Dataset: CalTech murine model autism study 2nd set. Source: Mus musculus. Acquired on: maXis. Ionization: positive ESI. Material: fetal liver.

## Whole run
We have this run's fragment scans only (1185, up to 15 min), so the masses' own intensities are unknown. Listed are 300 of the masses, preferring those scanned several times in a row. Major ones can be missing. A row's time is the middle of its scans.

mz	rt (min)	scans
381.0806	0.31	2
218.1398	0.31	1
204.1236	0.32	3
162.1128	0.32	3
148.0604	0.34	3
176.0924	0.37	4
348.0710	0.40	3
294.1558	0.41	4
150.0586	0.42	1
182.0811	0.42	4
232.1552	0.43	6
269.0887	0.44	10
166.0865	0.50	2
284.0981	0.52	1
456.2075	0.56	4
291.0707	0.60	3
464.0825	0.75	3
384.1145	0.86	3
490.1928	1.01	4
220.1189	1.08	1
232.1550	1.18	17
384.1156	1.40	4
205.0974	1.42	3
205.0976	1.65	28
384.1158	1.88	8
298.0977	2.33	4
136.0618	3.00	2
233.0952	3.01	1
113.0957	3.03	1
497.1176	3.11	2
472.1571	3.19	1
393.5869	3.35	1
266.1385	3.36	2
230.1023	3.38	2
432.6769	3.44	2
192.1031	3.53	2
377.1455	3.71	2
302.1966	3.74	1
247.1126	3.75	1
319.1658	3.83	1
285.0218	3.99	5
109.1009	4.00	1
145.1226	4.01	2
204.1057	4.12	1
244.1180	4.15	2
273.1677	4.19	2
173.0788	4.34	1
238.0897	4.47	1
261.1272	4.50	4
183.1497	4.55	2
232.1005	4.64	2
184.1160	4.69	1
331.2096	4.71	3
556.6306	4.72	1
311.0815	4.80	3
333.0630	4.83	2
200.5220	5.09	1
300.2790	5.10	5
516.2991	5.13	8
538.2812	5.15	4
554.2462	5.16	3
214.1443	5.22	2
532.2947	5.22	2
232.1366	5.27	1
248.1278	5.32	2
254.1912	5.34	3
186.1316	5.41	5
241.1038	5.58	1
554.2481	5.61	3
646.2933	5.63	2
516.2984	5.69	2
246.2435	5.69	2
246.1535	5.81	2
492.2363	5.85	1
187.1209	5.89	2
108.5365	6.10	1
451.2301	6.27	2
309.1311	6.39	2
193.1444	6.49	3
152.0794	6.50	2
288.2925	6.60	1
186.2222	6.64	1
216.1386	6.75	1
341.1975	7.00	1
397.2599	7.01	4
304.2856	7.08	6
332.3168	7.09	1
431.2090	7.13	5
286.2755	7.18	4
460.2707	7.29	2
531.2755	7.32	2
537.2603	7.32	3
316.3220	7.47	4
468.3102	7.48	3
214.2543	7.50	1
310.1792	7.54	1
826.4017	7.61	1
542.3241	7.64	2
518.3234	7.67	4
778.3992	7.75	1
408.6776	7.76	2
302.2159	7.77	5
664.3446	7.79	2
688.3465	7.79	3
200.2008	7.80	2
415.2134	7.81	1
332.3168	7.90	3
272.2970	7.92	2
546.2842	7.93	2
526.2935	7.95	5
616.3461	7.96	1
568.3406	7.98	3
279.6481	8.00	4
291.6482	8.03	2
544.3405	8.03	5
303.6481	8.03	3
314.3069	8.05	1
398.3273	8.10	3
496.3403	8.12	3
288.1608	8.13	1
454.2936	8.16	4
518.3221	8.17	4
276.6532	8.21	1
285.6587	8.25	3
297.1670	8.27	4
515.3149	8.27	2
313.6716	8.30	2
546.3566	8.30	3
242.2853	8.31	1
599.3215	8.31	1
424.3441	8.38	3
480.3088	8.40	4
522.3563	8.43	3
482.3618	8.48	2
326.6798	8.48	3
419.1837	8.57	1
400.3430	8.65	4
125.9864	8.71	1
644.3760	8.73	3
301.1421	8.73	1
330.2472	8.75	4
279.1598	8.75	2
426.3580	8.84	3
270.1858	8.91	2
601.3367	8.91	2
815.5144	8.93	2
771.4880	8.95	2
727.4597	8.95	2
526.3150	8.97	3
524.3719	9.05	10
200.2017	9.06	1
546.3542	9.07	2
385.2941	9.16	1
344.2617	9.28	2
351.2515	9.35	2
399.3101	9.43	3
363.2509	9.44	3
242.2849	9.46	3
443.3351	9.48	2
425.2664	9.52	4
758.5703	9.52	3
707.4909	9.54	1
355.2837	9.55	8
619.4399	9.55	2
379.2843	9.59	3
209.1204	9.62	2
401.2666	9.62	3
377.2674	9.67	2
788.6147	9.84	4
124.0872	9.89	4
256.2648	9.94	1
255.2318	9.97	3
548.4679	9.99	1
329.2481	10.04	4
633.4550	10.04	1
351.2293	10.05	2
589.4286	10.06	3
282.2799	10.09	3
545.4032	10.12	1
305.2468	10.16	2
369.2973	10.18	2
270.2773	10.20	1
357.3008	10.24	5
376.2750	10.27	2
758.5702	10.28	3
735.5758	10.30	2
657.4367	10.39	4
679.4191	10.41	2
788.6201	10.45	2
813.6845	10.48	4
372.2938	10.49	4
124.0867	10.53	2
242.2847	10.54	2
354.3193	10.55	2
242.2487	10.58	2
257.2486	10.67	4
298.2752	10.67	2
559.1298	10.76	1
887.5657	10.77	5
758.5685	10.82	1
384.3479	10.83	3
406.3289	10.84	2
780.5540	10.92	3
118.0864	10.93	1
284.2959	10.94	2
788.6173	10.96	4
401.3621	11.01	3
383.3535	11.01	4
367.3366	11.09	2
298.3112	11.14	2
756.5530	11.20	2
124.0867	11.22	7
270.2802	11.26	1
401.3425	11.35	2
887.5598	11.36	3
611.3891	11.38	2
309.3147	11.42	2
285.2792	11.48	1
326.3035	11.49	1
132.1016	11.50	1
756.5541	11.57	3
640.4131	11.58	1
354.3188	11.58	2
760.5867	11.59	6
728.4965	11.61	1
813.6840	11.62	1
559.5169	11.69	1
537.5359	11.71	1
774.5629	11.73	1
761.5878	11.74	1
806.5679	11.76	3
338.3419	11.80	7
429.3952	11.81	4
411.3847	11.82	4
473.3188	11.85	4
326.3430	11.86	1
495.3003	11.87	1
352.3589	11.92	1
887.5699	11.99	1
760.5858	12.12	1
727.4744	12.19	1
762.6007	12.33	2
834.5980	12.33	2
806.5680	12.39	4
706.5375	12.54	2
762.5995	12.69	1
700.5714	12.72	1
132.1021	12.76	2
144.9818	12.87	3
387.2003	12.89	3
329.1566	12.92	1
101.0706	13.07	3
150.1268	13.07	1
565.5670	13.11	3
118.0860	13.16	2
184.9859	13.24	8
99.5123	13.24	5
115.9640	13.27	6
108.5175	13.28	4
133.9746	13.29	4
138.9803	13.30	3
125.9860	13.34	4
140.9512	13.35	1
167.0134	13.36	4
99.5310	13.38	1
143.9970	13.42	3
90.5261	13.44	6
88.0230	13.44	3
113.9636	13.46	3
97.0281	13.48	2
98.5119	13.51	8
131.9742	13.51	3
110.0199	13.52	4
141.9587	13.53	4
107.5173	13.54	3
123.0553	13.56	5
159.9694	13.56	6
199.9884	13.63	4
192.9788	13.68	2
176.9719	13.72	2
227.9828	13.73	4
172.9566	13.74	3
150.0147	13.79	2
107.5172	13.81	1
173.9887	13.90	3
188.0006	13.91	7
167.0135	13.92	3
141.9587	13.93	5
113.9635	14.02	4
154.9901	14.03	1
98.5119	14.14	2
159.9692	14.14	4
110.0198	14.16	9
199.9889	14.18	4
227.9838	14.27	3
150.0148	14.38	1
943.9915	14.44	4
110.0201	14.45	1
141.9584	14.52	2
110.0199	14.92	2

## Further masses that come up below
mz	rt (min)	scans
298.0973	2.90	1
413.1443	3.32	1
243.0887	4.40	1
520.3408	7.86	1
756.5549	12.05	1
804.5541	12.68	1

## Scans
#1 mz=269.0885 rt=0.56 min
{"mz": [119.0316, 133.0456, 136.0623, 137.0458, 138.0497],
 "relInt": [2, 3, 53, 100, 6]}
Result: [M+H]+ of C10H12N4O5: Inosine, O=c1nc[nH]c2c1ncn2C1OC(CO)C(O)C1O. Class: Purine nucleosides.
Structure candidates for C10H12N4O5 [M+H]+, most likely first: Inosine, O=c1nc[nH]c2c1ncn2C1OC(CO)C(O)C1O: 91%; none of these: 9%
Annotated peaks: 136.0623: C7H8N2O+•; 137.0458: C5H5N4O+ from *n1cnc2c(=O)nc[nH]c21

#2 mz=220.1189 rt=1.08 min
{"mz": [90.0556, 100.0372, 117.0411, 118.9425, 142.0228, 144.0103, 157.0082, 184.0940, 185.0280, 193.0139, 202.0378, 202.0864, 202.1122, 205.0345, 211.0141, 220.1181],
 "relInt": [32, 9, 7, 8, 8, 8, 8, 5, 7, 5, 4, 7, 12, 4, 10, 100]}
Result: [M+H]+ of C9H17NO5; a weak lead is pantothenic acid, CC(C)(CO)C(O)C(=O)NCCC(=O)O or something close to it.

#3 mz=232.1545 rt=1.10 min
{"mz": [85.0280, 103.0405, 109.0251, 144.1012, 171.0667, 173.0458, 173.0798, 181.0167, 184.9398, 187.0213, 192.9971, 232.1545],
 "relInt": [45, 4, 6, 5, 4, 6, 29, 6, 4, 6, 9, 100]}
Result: [M+H]+ of CAR 4:0, C11H21NO4 (rule-based lipid annotation).
Annotated peaks: 85.0280: C4H5O2+; 144.1012: C7H14NO2+; 232.1545: precursor

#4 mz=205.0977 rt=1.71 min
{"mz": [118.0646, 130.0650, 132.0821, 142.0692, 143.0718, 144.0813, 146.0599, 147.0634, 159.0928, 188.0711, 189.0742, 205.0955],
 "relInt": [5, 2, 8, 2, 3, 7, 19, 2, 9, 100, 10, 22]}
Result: C11H12N2O2, seen as [M+H]+. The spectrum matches Tryptophan, NC(Cc1c[nH]c2ccccc12)C(=O)O (MSI level 2). Ambiguous: O=C(O)CNCc1c[nH]c2ccccc12 fits too.
Annotated peaks: 118.0646: C8H8N+; 132.0821: C9H10N+; 144.0813: C10H10N+; 146.0599: C9H8NO+; 159.0928: C10H11N2+; 188.0711: C11H10NO2+; 205.0955: precursor

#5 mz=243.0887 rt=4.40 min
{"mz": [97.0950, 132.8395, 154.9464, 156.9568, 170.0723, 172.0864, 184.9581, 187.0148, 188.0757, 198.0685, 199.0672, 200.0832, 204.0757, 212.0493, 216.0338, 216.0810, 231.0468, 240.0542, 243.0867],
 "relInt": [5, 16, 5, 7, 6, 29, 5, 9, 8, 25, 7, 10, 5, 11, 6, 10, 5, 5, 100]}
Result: [M+H]+ of C12H10N4O2; a weak lead is lumichrome, Cc1cc2nc3[nH]c(=O)[nH]c(=O)c3nc2cc1C or something close to it.

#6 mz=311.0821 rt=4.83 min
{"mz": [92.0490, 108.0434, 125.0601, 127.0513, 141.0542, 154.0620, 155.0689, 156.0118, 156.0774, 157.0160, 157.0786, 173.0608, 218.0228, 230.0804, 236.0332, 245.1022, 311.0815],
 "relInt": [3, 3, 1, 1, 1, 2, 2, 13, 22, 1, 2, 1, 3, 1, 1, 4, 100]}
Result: Level 2: Sulfadimethoxine | C12H14N4O4S | [M+H]+ | c1cc(N)ccc1S(=O)(=O)Nc1cc(OC)nc(OC)n1 The isomer Sulfadoxine (COc1ncnc(NS(=O)(=O)c2ccc(N)cc2)c1OC) fits about as well.
Annotated peaks: 92.0490: C6H6N+; 127.0513: C5H7N2O2+; 154.0620: C6H8N3O2+; 156.0118: C6H6NO2S+; 156.0774: C6H10N3O2+; 218.0228: C6H8N3O4S+; 245.1022: C12H13N4O2+; 311.0815: precursor

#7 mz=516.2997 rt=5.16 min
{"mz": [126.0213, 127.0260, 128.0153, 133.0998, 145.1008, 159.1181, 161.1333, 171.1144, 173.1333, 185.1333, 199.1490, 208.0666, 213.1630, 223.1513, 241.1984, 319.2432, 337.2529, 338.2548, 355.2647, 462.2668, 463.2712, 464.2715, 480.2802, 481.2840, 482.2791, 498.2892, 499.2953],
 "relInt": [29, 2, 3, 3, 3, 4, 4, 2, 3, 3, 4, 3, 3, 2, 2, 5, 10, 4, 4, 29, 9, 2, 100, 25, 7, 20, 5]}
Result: Formula C26H45NO7S, ion [M+H]+. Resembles taurohyocholic acid (CC(CCC(=O)NCCS(=O)(=O)O)C1CCC2C3C(O)C(O)C4CC(O)CCC4(C)C3CCC12C) but not peak for peak; possibly an isomer.
Annotated peaks: 126.0213: C2H8NO3S+; 319.2432: C24H31+; 337.2529: C24H33O+; 462.2668: C26H40NO4S+; 480.2802: C26H42NO5S+; 498.2892: C26H44NO6S+

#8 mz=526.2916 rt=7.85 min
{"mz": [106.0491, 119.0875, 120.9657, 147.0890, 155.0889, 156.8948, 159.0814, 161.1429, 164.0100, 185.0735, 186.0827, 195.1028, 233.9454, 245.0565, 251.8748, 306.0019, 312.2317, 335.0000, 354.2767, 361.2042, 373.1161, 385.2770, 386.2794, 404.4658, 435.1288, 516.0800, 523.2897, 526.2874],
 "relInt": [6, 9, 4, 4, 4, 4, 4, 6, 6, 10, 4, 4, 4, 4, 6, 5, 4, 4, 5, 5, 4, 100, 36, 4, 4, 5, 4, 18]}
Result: [M+H]+ of LPE 22:6, C27H44NO7P (rule-based lipid annotation). The chain is known only by its carbons and double bonds.
Annotated peaks: 106.0491: C3H8NO3+; 159.0814: C11H11O+; 164.0100: C4H7NO4P+; 195.1028: C11H15O3+; 245.0565: C10H14O5P+; 385.2770: C25H37O3+

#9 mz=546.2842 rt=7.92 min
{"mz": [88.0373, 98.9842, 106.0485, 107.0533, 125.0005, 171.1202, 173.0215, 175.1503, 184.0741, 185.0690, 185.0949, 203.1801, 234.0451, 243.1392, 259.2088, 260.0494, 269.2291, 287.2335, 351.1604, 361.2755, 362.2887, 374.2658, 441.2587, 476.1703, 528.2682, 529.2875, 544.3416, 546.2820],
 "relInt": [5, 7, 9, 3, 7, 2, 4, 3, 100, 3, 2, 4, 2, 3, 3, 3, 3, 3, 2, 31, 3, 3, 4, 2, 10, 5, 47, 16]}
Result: Likely the lipid LPS 20:4 (C26H44NO9P, [M+H]+).
Annotated peaks: 98.9842: H4O4P+; 125.0005: C2H6O4P+; 184.0741: C5H15NO4P+; 361.2755: C23H37O3+; 546.2820: precursor

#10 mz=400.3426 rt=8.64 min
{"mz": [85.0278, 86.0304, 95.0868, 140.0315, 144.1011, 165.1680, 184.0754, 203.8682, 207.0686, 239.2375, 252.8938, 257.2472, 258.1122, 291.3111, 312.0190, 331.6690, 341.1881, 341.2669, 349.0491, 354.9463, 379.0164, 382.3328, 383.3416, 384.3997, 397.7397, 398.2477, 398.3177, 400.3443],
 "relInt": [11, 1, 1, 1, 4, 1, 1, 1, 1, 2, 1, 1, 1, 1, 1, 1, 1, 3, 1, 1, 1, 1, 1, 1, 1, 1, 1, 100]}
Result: Fragments are those of a acylcarnitine. Mass fits CAR 16:0, C23H45NO4, as [M+H]+.
Annotated peaks: 85.0278: C4H5O2+; 95.0868: C7H11+; 144.1011: C7H14NO2+; 239.2375: C16H31O+; 257.2472: C16H33O2+; 341.2669: C20H37O4+; 382.3328: C23H44NO3+; 400.3443: precursor

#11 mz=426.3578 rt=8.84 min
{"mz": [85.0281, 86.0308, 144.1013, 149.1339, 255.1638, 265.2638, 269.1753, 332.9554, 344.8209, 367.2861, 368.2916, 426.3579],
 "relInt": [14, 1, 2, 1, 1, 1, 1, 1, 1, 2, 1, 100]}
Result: acylcarnitine; CAR 18:1; C25H47NO4; [M+H]+.
Annotated peaks: 85.0281: C4H5O2+; 144.1013: C7H14NO2+; 149.1339: C11H17+; 367.2861: C22H39O4+; 426.3579: precursor

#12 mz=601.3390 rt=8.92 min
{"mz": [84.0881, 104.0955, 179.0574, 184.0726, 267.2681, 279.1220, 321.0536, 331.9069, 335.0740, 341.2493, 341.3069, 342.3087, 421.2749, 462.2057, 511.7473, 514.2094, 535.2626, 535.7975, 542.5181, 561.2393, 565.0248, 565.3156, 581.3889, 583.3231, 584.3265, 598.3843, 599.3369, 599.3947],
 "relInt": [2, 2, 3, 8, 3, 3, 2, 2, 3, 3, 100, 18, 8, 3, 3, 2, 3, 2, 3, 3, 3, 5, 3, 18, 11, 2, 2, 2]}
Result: Likely the lipid LPI 18:0 (C27H53O12P, [M+H]+).
Annotated peaks: 341.3069: C21H41O3+; 421.2749: C21H42O6P+; 565.3156: C27H50O10P+; 583.3231: C27H52O11P+

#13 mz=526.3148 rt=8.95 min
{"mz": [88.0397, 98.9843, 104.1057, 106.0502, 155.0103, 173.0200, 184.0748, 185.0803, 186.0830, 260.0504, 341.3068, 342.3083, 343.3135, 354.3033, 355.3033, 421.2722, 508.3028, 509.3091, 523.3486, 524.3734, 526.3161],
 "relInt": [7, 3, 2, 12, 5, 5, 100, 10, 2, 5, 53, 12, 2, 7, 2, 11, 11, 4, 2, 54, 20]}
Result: [M+H]+ of LPS 18:0, C24H48NO9P.
Annotated peaks: 88.0397: C3H6NO2+; 106.0502: C3H8NO3+; 155.0103: C3H8O5P+; 173.0200: C3H10O6P+; 341.3068: C21H41O3+; 354.3033: C21H40NO3+; 421.2722: C21H42O6P+; 508.3028: C24H47NO8P+; 526.3161: precursor

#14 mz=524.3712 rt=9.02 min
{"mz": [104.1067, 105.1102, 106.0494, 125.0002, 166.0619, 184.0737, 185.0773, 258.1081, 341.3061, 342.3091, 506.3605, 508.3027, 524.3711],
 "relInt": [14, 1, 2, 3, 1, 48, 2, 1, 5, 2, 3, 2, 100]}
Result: lysophosphatidylcholine; LPC 18:0; C26H54NO7P; [M+H]+.
Annotated peaks: 104.1067: C5H14NO+; 106.0494: C3H8NO3+; 125.0002: C2H6O4P+; 184.0737: C5H15NO4P+; 341.3061: C21H41O3+; 506.3605: C26H53NO6P+; 524.3711: precursor

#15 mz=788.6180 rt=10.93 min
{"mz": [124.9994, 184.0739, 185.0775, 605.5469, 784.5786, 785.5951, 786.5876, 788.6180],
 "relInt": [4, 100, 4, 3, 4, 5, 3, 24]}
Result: phosphatidylcholine; PC 36:1; C44H86NO8P; [M+H]+.
Annotated peaks: 124.9994: C2H6O4P+; 184.0739: C5H15NO4P+; 788.6180: precursor

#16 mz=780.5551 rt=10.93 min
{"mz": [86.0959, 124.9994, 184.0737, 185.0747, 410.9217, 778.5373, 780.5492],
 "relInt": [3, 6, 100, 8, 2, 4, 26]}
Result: PC 36:5, C44H78NO8P, [M+H]+; phosphatidylcholine by its class-specific fragments. Sum composition; the individual chains are not resolved.
Annotated peaks: 124.9994: C2H6O4P+; 184.0737: C5H15NO4P+; 780.5492: precursor

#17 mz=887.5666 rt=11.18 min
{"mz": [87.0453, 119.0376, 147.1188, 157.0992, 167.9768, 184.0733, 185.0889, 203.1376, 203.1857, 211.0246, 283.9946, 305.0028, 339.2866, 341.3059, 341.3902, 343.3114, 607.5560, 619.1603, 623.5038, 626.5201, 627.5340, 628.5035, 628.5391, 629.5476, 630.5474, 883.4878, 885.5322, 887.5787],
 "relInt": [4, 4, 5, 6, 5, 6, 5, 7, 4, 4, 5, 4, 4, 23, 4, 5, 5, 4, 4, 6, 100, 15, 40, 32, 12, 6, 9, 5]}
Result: Likely the lipid PI 38:4 (C47H83O13P, [M+H]+).
Annotated peaks: 87.0453: C4H7O2+; 211.0246: C9H7O6+; 341.3059: C21H41O3+; 627.5340: C41H71O4+

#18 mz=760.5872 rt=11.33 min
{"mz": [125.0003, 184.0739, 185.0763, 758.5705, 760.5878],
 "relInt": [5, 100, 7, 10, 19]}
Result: PC 34:1, C42H82NO8P, [M+H]+; phosphatidylcholine by its class-specific fragments. Only the total of carbons and double bonds is known.
Annotated peaks: 125.0003: C2H6O4P+; 184.0739: C5H15NO4P+; 760.5878: precursor

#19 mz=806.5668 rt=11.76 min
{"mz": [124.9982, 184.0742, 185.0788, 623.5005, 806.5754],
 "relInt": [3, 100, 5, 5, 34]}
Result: Level 3: PC 38:6 | C46H80NO8P | [M+H]+.
Annotated peaks: 184.0742: C5H15NO4P+; 806.5754: precursor

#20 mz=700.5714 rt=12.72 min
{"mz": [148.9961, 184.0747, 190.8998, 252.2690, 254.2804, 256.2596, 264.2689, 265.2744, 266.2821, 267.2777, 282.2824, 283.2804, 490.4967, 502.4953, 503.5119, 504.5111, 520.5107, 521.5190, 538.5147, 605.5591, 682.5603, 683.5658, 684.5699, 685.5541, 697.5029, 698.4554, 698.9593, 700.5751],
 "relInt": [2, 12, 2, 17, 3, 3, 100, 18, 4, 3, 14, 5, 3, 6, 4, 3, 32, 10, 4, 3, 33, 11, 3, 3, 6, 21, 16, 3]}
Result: The fragments point to hexosylceramide: HexCer 18:1;O2/16:0, C40H77NO8, [M+H]+. Double-bond positions are not determined.
Annotated peaks: 252.2690: C17H34N+; 264.2689: C18H34N+; 502.4953: C34H64NO+; 520.5107: C34H66NO2+; 682.5603: C40H76NO7+; 700.5751: precursor

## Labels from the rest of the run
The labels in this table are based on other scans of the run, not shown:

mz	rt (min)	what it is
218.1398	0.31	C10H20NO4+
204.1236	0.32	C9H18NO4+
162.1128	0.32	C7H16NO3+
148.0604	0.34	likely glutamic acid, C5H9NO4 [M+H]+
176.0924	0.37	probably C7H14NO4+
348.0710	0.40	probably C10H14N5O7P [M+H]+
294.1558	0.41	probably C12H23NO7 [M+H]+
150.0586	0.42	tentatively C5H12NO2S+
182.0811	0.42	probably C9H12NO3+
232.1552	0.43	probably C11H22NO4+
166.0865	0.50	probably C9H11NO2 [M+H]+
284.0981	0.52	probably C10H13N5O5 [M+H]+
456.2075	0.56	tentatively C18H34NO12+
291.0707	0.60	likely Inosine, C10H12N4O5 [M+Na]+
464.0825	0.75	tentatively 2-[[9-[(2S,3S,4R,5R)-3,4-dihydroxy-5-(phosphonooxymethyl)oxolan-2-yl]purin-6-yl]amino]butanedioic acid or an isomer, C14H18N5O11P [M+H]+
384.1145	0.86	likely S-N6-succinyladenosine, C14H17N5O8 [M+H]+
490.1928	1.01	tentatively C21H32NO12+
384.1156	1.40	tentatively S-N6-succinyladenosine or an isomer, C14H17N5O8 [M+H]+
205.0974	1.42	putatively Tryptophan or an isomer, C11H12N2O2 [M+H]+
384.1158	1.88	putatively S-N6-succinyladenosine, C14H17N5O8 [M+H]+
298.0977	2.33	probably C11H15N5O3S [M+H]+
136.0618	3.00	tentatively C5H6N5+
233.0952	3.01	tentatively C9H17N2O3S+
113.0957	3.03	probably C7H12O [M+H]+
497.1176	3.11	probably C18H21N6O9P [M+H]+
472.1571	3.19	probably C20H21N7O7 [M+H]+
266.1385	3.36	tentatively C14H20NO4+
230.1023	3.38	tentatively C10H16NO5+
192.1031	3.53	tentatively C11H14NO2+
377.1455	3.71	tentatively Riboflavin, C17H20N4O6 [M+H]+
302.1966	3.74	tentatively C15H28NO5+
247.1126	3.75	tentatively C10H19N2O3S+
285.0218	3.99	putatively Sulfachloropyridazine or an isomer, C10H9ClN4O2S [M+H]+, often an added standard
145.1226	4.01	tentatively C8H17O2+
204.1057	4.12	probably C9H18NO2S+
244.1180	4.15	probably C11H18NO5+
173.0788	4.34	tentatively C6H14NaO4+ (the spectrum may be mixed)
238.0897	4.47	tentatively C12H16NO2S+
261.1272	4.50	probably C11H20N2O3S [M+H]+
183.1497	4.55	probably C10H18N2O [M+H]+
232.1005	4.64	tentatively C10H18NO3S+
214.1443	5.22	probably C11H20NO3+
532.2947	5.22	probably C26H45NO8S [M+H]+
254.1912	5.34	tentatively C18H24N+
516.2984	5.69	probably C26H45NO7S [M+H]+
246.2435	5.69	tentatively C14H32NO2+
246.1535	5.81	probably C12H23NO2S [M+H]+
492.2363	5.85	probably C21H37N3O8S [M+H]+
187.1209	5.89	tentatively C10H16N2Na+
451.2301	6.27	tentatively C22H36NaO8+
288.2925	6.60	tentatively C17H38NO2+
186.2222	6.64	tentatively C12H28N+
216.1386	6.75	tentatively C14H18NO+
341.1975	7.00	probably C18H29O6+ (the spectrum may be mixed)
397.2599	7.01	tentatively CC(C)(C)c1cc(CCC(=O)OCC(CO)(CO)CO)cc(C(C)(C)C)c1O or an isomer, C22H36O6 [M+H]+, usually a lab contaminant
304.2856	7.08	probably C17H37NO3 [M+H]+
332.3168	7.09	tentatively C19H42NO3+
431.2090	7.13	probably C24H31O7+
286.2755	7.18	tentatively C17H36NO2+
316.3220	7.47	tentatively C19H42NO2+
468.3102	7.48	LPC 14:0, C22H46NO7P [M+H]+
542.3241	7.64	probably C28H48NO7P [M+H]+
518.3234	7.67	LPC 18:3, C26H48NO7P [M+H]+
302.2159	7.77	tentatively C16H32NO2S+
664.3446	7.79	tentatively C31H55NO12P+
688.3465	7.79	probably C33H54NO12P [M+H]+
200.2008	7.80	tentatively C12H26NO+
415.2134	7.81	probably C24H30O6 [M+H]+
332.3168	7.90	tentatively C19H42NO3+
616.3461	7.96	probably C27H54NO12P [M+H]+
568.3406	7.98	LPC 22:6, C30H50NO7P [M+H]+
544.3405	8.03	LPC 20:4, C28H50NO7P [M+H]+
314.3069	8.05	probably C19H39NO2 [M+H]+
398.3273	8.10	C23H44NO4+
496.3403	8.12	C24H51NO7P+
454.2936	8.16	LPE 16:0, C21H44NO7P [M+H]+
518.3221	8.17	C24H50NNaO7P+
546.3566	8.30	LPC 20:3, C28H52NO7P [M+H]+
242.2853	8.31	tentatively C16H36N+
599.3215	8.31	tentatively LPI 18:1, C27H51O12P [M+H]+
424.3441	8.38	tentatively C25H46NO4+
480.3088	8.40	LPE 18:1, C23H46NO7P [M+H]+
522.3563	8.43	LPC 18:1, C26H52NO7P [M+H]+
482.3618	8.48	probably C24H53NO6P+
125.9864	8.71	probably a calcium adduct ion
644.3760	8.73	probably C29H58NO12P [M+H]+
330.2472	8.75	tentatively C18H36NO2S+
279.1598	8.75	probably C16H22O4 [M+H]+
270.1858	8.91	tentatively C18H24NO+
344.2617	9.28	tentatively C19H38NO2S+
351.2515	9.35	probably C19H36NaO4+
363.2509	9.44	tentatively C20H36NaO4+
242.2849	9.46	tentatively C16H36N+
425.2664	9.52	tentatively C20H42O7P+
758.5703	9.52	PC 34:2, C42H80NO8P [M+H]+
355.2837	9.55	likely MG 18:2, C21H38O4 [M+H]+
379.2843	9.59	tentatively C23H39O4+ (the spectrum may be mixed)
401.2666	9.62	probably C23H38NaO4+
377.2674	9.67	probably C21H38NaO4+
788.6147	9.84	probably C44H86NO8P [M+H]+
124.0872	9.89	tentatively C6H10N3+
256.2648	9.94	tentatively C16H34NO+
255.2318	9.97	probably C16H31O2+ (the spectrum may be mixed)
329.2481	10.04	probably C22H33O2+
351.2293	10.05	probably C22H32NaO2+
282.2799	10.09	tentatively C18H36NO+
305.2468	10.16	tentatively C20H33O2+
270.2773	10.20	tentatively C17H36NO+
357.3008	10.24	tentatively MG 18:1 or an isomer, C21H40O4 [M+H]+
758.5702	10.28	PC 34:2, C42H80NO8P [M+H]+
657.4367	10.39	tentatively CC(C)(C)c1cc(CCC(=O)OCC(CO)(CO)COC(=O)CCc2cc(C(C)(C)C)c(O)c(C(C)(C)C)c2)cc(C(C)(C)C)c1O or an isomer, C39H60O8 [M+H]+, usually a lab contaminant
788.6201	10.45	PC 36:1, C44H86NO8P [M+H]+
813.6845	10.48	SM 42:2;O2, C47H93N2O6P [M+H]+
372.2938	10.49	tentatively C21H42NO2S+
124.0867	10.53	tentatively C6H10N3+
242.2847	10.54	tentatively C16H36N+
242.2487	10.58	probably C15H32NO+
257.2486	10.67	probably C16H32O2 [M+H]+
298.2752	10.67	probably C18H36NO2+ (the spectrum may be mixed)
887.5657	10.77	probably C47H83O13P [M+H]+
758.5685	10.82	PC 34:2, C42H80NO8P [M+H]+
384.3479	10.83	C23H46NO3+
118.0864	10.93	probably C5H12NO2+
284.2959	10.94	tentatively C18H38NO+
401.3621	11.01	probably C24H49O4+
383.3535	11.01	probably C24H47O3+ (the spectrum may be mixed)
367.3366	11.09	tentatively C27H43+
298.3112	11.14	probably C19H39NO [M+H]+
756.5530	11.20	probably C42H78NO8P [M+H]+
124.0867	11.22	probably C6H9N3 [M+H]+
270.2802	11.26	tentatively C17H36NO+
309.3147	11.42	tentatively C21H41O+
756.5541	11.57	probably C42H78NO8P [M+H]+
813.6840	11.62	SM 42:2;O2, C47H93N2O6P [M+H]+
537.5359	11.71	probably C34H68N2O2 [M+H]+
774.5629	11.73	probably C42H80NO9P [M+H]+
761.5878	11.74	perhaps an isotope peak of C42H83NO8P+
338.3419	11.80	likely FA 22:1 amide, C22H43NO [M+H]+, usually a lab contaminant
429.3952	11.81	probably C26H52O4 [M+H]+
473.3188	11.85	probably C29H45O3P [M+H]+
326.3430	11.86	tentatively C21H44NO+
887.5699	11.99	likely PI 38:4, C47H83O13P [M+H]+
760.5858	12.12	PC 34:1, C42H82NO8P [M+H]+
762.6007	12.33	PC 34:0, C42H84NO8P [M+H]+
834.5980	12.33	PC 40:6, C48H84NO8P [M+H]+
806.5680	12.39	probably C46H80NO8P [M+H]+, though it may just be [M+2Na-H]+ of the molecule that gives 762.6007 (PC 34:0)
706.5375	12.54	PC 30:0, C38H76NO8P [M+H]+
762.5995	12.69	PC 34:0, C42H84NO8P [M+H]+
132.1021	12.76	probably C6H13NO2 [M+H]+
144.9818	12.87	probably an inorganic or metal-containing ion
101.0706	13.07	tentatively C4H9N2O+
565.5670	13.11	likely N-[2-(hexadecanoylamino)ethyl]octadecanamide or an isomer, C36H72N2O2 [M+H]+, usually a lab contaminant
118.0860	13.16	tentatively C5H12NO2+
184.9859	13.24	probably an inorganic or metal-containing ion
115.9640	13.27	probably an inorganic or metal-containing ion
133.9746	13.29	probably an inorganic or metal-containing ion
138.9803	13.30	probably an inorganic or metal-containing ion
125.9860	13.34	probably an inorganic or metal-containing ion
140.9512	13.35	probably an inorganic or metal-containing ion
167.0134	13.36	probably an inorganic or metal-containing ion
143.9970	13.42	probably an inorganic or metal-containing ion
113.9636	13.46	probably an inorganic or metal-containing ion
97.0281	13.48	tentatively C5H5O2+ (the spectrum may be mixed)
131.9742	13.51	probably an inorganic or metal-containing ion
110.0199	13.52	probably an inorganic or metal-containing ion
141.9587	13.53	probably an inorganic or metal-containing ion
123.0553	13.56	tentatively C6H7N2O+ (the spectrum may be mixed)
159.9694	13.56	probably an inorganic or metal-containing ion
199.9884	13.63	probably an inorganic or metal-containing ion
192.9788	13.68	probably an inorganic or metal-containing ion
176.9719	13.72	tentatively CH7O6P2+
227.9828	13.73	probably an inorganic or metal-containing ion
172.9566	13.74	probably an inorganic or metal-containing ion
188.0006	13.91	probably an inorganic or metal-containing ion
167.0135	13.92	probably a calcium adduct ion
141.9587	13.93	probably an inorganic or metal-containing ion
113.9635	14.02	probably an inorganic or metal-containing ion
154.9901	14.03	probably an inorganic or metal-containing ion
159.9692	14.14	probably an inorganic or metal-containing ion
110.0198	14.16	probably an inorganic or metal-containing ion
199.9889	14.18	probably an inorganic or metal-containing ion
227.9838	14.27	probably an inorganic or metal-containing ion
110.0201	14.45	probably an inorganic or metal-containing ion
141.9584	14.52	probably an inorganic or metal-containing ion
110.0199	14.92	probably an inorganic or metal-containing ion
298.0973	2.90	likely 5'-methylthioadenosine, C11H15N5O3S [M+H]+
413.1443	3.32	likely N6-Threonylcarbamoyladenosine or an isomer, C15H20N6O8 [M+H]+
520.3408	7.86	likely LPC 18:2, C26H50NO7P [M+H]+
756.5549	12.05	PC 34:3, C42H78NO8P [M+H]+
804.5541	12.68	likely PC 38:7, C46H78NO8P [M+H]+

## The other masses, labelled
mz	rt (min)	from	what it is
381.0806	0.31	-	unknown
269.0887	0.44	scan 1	Inosine, C10H12N4O5 [M+H]+
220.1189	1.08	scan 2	tentatively pantothenic acid or an isomer, C9H17NO5 [M+H]+
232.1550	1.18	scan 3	CAR 4:0, C11H21NO4 [M+H]+
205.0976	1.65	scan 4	putatively Tryptophan or an isomer, C11H12N2O2 [M+H]+
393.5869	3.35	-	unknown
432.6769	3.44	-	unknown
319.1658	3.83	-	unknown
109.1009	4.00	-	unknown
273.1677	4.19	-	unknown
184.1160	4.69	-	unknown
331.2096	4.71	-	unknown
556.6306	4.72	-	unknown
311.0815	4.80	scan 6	putatively Sulfadimethoxine or an isomer, C12H14N4O4S [M+H]+, often an added standard
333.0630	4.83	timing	probably [M+Na]+ of the molecule that gives 311.0815 (putatively Sulfadimethoxine or an isomer), often an added standard
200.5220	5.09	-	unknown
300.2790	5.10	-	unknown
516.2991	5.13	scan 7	tentatively taurohyocholic acid or an isomer, C26H45NO7S [M+H]+
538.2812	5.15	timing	probably [M+Na]+ of the molecule that gives 516.2991 (tentatively taurohyocholic acid or an isomer)
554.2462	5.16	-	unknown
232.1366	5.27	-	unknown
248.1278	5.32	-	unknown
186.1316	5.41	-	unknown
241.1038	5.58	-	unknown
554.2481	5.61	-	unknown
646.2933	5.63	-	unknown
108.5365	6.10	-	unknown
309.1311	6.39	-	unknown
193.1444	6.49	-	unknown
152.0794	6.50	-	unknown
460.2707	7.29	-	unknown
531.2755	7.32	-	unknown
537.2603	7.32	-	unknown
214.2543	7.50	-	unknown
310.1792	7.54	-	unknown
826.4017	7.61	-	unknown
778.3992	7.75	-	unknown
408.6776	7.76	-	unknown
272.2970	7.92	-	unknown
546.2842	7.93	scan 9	likely LPS 20:4, C26H44NO9P [M+H]+
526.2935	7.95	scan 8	LPE 22:6, C27H44NO7P [M+H]+
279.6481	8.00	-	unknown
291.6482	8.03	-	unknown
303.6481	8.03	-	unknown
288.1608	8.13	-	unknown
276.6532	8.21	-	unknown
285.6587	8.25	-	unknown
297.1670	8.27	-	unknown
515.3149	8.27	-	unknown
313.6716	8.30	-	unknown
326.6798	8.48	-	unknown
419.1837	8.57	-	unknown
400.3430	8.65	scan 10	CAR 16:0, C23H45NO4 [M+H]+
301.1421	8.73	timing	probably [M+Na]+ of the molecule that gives 279.1598 (C16H22O4)
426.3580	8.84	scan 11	CAR 18:1, C25H47NO4 [M+H]+
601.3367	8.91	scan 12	likely LPI 18:0, C27H53O12P [M+H]+
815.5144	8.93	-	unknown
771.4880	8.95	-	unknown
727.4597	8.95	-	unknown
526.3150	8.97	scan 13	LPS 18:0, C24H48NO9P [M+H]+
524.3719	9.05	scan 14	LPC 18:0, C26H54NO7P [M+H]+
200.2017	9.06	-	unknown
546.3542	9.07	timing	probably [M+Na]+ of the molecule that gives 524.3719 (LPC 18:0)
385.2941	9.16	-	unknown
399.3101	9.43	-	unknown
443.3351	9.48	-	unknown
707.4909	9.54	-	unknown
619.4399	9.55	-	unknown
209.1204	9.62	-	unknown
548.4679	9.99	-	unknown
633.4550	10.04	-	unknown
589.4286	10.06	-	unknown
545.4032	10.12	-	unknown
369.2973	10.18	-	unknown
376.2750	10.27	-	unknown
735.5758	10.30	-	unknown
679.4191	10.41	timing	probably [M+Na]+ of the molecule that gives 657.4367 (C39H60O8), usually a lab contaminant
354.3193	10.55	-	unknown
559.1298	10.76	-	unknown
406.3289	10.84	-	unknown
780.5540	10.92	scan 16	PC 36:5, C44H78NO8P [M+H]+
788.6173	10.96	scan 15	PC 36:1, C44H86NO8P [M+H]+
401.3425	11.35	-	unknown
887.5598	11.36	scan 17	likely PI 38:4, C47H83O13P [M+H]+
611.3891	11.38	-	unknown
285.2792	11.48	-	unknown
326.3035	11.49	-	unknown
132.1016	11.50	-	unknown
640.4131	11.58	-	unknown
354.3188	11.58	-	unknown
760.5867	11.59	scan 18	PC 34:1, C42H82NO8P [M+H]+
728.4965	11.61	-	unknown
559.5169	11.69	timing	probably [M+Na]+ of the molecule that gives 537.5359 (C34H68N2O2)
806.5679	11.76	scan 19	PC 38:6, C46H80NO8P [M+H]+
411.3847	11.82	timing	probably [M+H-H2O]+ of the molecule that gives 429.3952 (C26H52O4)
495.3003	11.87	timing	probably [M+Na]+ of the molecule that gives 473.3188 (C29H45O3P)
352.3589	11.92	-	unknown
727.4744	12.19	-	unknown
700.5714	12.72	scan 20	HexCer 18:1;O2/16:0, C40H77NO8 [M+H]+
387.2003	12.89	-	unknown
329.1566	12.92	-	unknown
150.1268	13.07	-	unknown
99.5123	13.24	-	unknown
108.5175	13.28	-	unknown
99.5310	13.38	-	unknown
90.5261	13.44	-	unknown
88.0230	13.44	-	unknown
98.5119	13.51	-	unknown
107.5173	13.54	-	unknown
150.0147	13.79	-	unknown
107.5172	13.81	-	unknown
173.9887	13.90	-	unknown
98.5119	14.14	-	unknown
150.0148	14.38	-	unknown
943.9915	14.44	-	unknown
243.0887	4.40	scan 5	tentatively lumichrome or an isomer, C12H10N4O2 [M+H]+

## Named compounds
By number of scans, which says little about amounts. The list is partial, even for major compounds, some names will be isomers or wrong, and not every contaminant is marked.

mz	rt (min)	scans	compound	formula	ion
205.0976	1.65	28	putatively Tryptophan or an isomer	C11H12N2O2	[M+H]+
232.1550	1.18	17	CAR 4:0	C11H21NO4	[M+H]+
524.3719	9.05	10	LPC 18:0	C26H54NO7P	[M+H]+
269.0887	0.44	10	Inosine	C10H12N4O5	[M+H]+
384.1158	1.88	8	putatively S-N6-succinyladenosine	C14H17N5O8	[M+H]+
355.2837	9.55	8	likely MG 18:2	C21H38O4	[M+H]+
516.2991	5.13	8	tentatively taurohyocholic acid or an isomer	C26H45NO7S	[M+H]+
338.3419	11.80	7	likely FA 22:1 amide, usually a lab contaminant	C22H43NO	[M+H]+
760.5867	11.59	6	PC 34:1	C42H82NO8P	[M+H]+
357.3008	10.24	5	tentatively MG 18:1 or an isomer	C21H40O4	[M+H]+
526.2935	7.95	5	LPE 22:6	C27H44NO7P	[M+H]+
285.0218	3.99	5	putatively Sulfachloropyridazine or an isomer, often an added standard	C10H9ClN4O2S	[M+H]+
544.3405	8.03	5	LPC 20:4	C28H50NO7P	[M+H]+
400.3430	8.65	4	CAR 16:0	C23H45NO4	[M+H]+
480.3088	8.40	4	LPE 18:1	C23H46NO7P	[M+H]+
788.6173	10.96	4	PC 36:1	C44H86NO8P	[M+H]+
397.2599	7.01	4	tentatively CC(C)(C)c1cc(CCC(=O)OCC(CO)(CO)CO)cc(C(C)(C)C)c1O or an isomer, usually a lab contaminant	C22H36O6	[M+H]+
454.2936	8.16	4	LPE 16:0	C21H44NO7P	[M+H]+
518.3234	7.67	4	LPC 18:3	C26H48NO7P	[M+H]+
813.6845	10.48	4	SM 42:2;O2	C47H93N2O6P	[M+H]+
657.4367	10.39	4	tentatively CC(C)(C)c1cc(CCC(=O)OCC(CO)(CO)COC(=O)CCc2cc(C(C)(C)C)c(O)c(C(C)(C)C)c2)cc(C(C)(C)C)c1O or an isomer, usually a lab contaminant	C39H60O8	[M+H]+
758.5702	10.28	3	PC 34:2	C42H80NO8P	[M+H]+
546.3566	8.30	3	LPC 20:3	C28H52NO7P	[M+H]+
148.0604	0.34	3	likely glutamic acid	C5H9NO4	[M+H]+
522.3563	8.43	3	LPC 18:1	C26H52NO7P	[M+H]+
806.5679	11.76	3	PC 38:6	C46H80NO8P	[M+H]+
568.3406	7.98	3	LPC 22:6	C30H50NO7P	[M+H]+
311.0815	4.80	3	putatively Sulfadimethoxine or an isomer, often an added standard	C12H14N4O4S	[M+H]+
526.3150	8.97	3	LPS 18:0	C24H48NO9P	[M+H]+
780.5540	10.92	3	PC 36:5	C44H78NO8P	[M+H]+
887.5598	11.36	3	likely PI 38:4	C47H83O13P	[M+H]+
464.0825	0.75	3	tentatively 2-[[9-[(2S,3S,4R,5R)-3,4-dihydroxy-5-(phosphonooxymethyl)oxolan-2-yl]purin-6-yl]amino]butanedioic acid or an isomer	C14H18N5O11P	[M+H]+
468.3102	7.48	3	LPC 14:0	C22H46NO7P	[M+H]+
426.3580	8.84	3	CAR 18:1	C25H47NO4	[M+H]+
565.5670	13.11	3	likely N-[2-(hexadecanoylamino)ethyl]octadecanamide or an isomer, usually a lab contaminant	C36H72N2O2	[M+H]+
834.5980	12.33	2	PC 40:6	C48H84NO8P	[M+H]+
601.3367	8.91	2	likely LPI 18:0	C27H53O12P	[M+H]+
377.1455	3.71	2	tentatively Riboflavin	C17H20N4O6	[M+H]+
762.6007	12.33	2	PC 34:0	C42H84NO8P	[M+H]+
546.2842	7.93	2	likely LPS 20:4	C26H44NO9P	[M+H]+
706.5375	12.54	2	PC 30:0	C38H76NO8P	[M+H]+
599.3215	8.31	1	tentatively LPI 18:1	C27H51O12P	[M+H]+
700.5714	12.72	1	HexCer 18:1;O2/16:0	C40H77NO8	[M+H]+
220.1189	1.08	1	tentatively pantothenic acid or an isomer	C9H17NO5	[M+H]+
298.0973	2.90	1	likely 5'-methylthioadenosine	C11H15N5O3S	[M+H]+
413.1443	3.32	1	likely N6-Threonylcarbamoyladenosine or an isomer	C15H20N6O8	[M+H]+
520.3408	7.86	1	likely LPC 18:2	C26H50NO7P	[M+H]+
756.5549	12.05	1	PC 34:3	C42H78NO8P	[M+H]+
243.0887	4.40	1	tentatively lumichrome or an isomer	C12H10N4O2	[M+H]+
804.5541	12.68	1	likely PC 38:7	C46H78NO8P	[M+H]+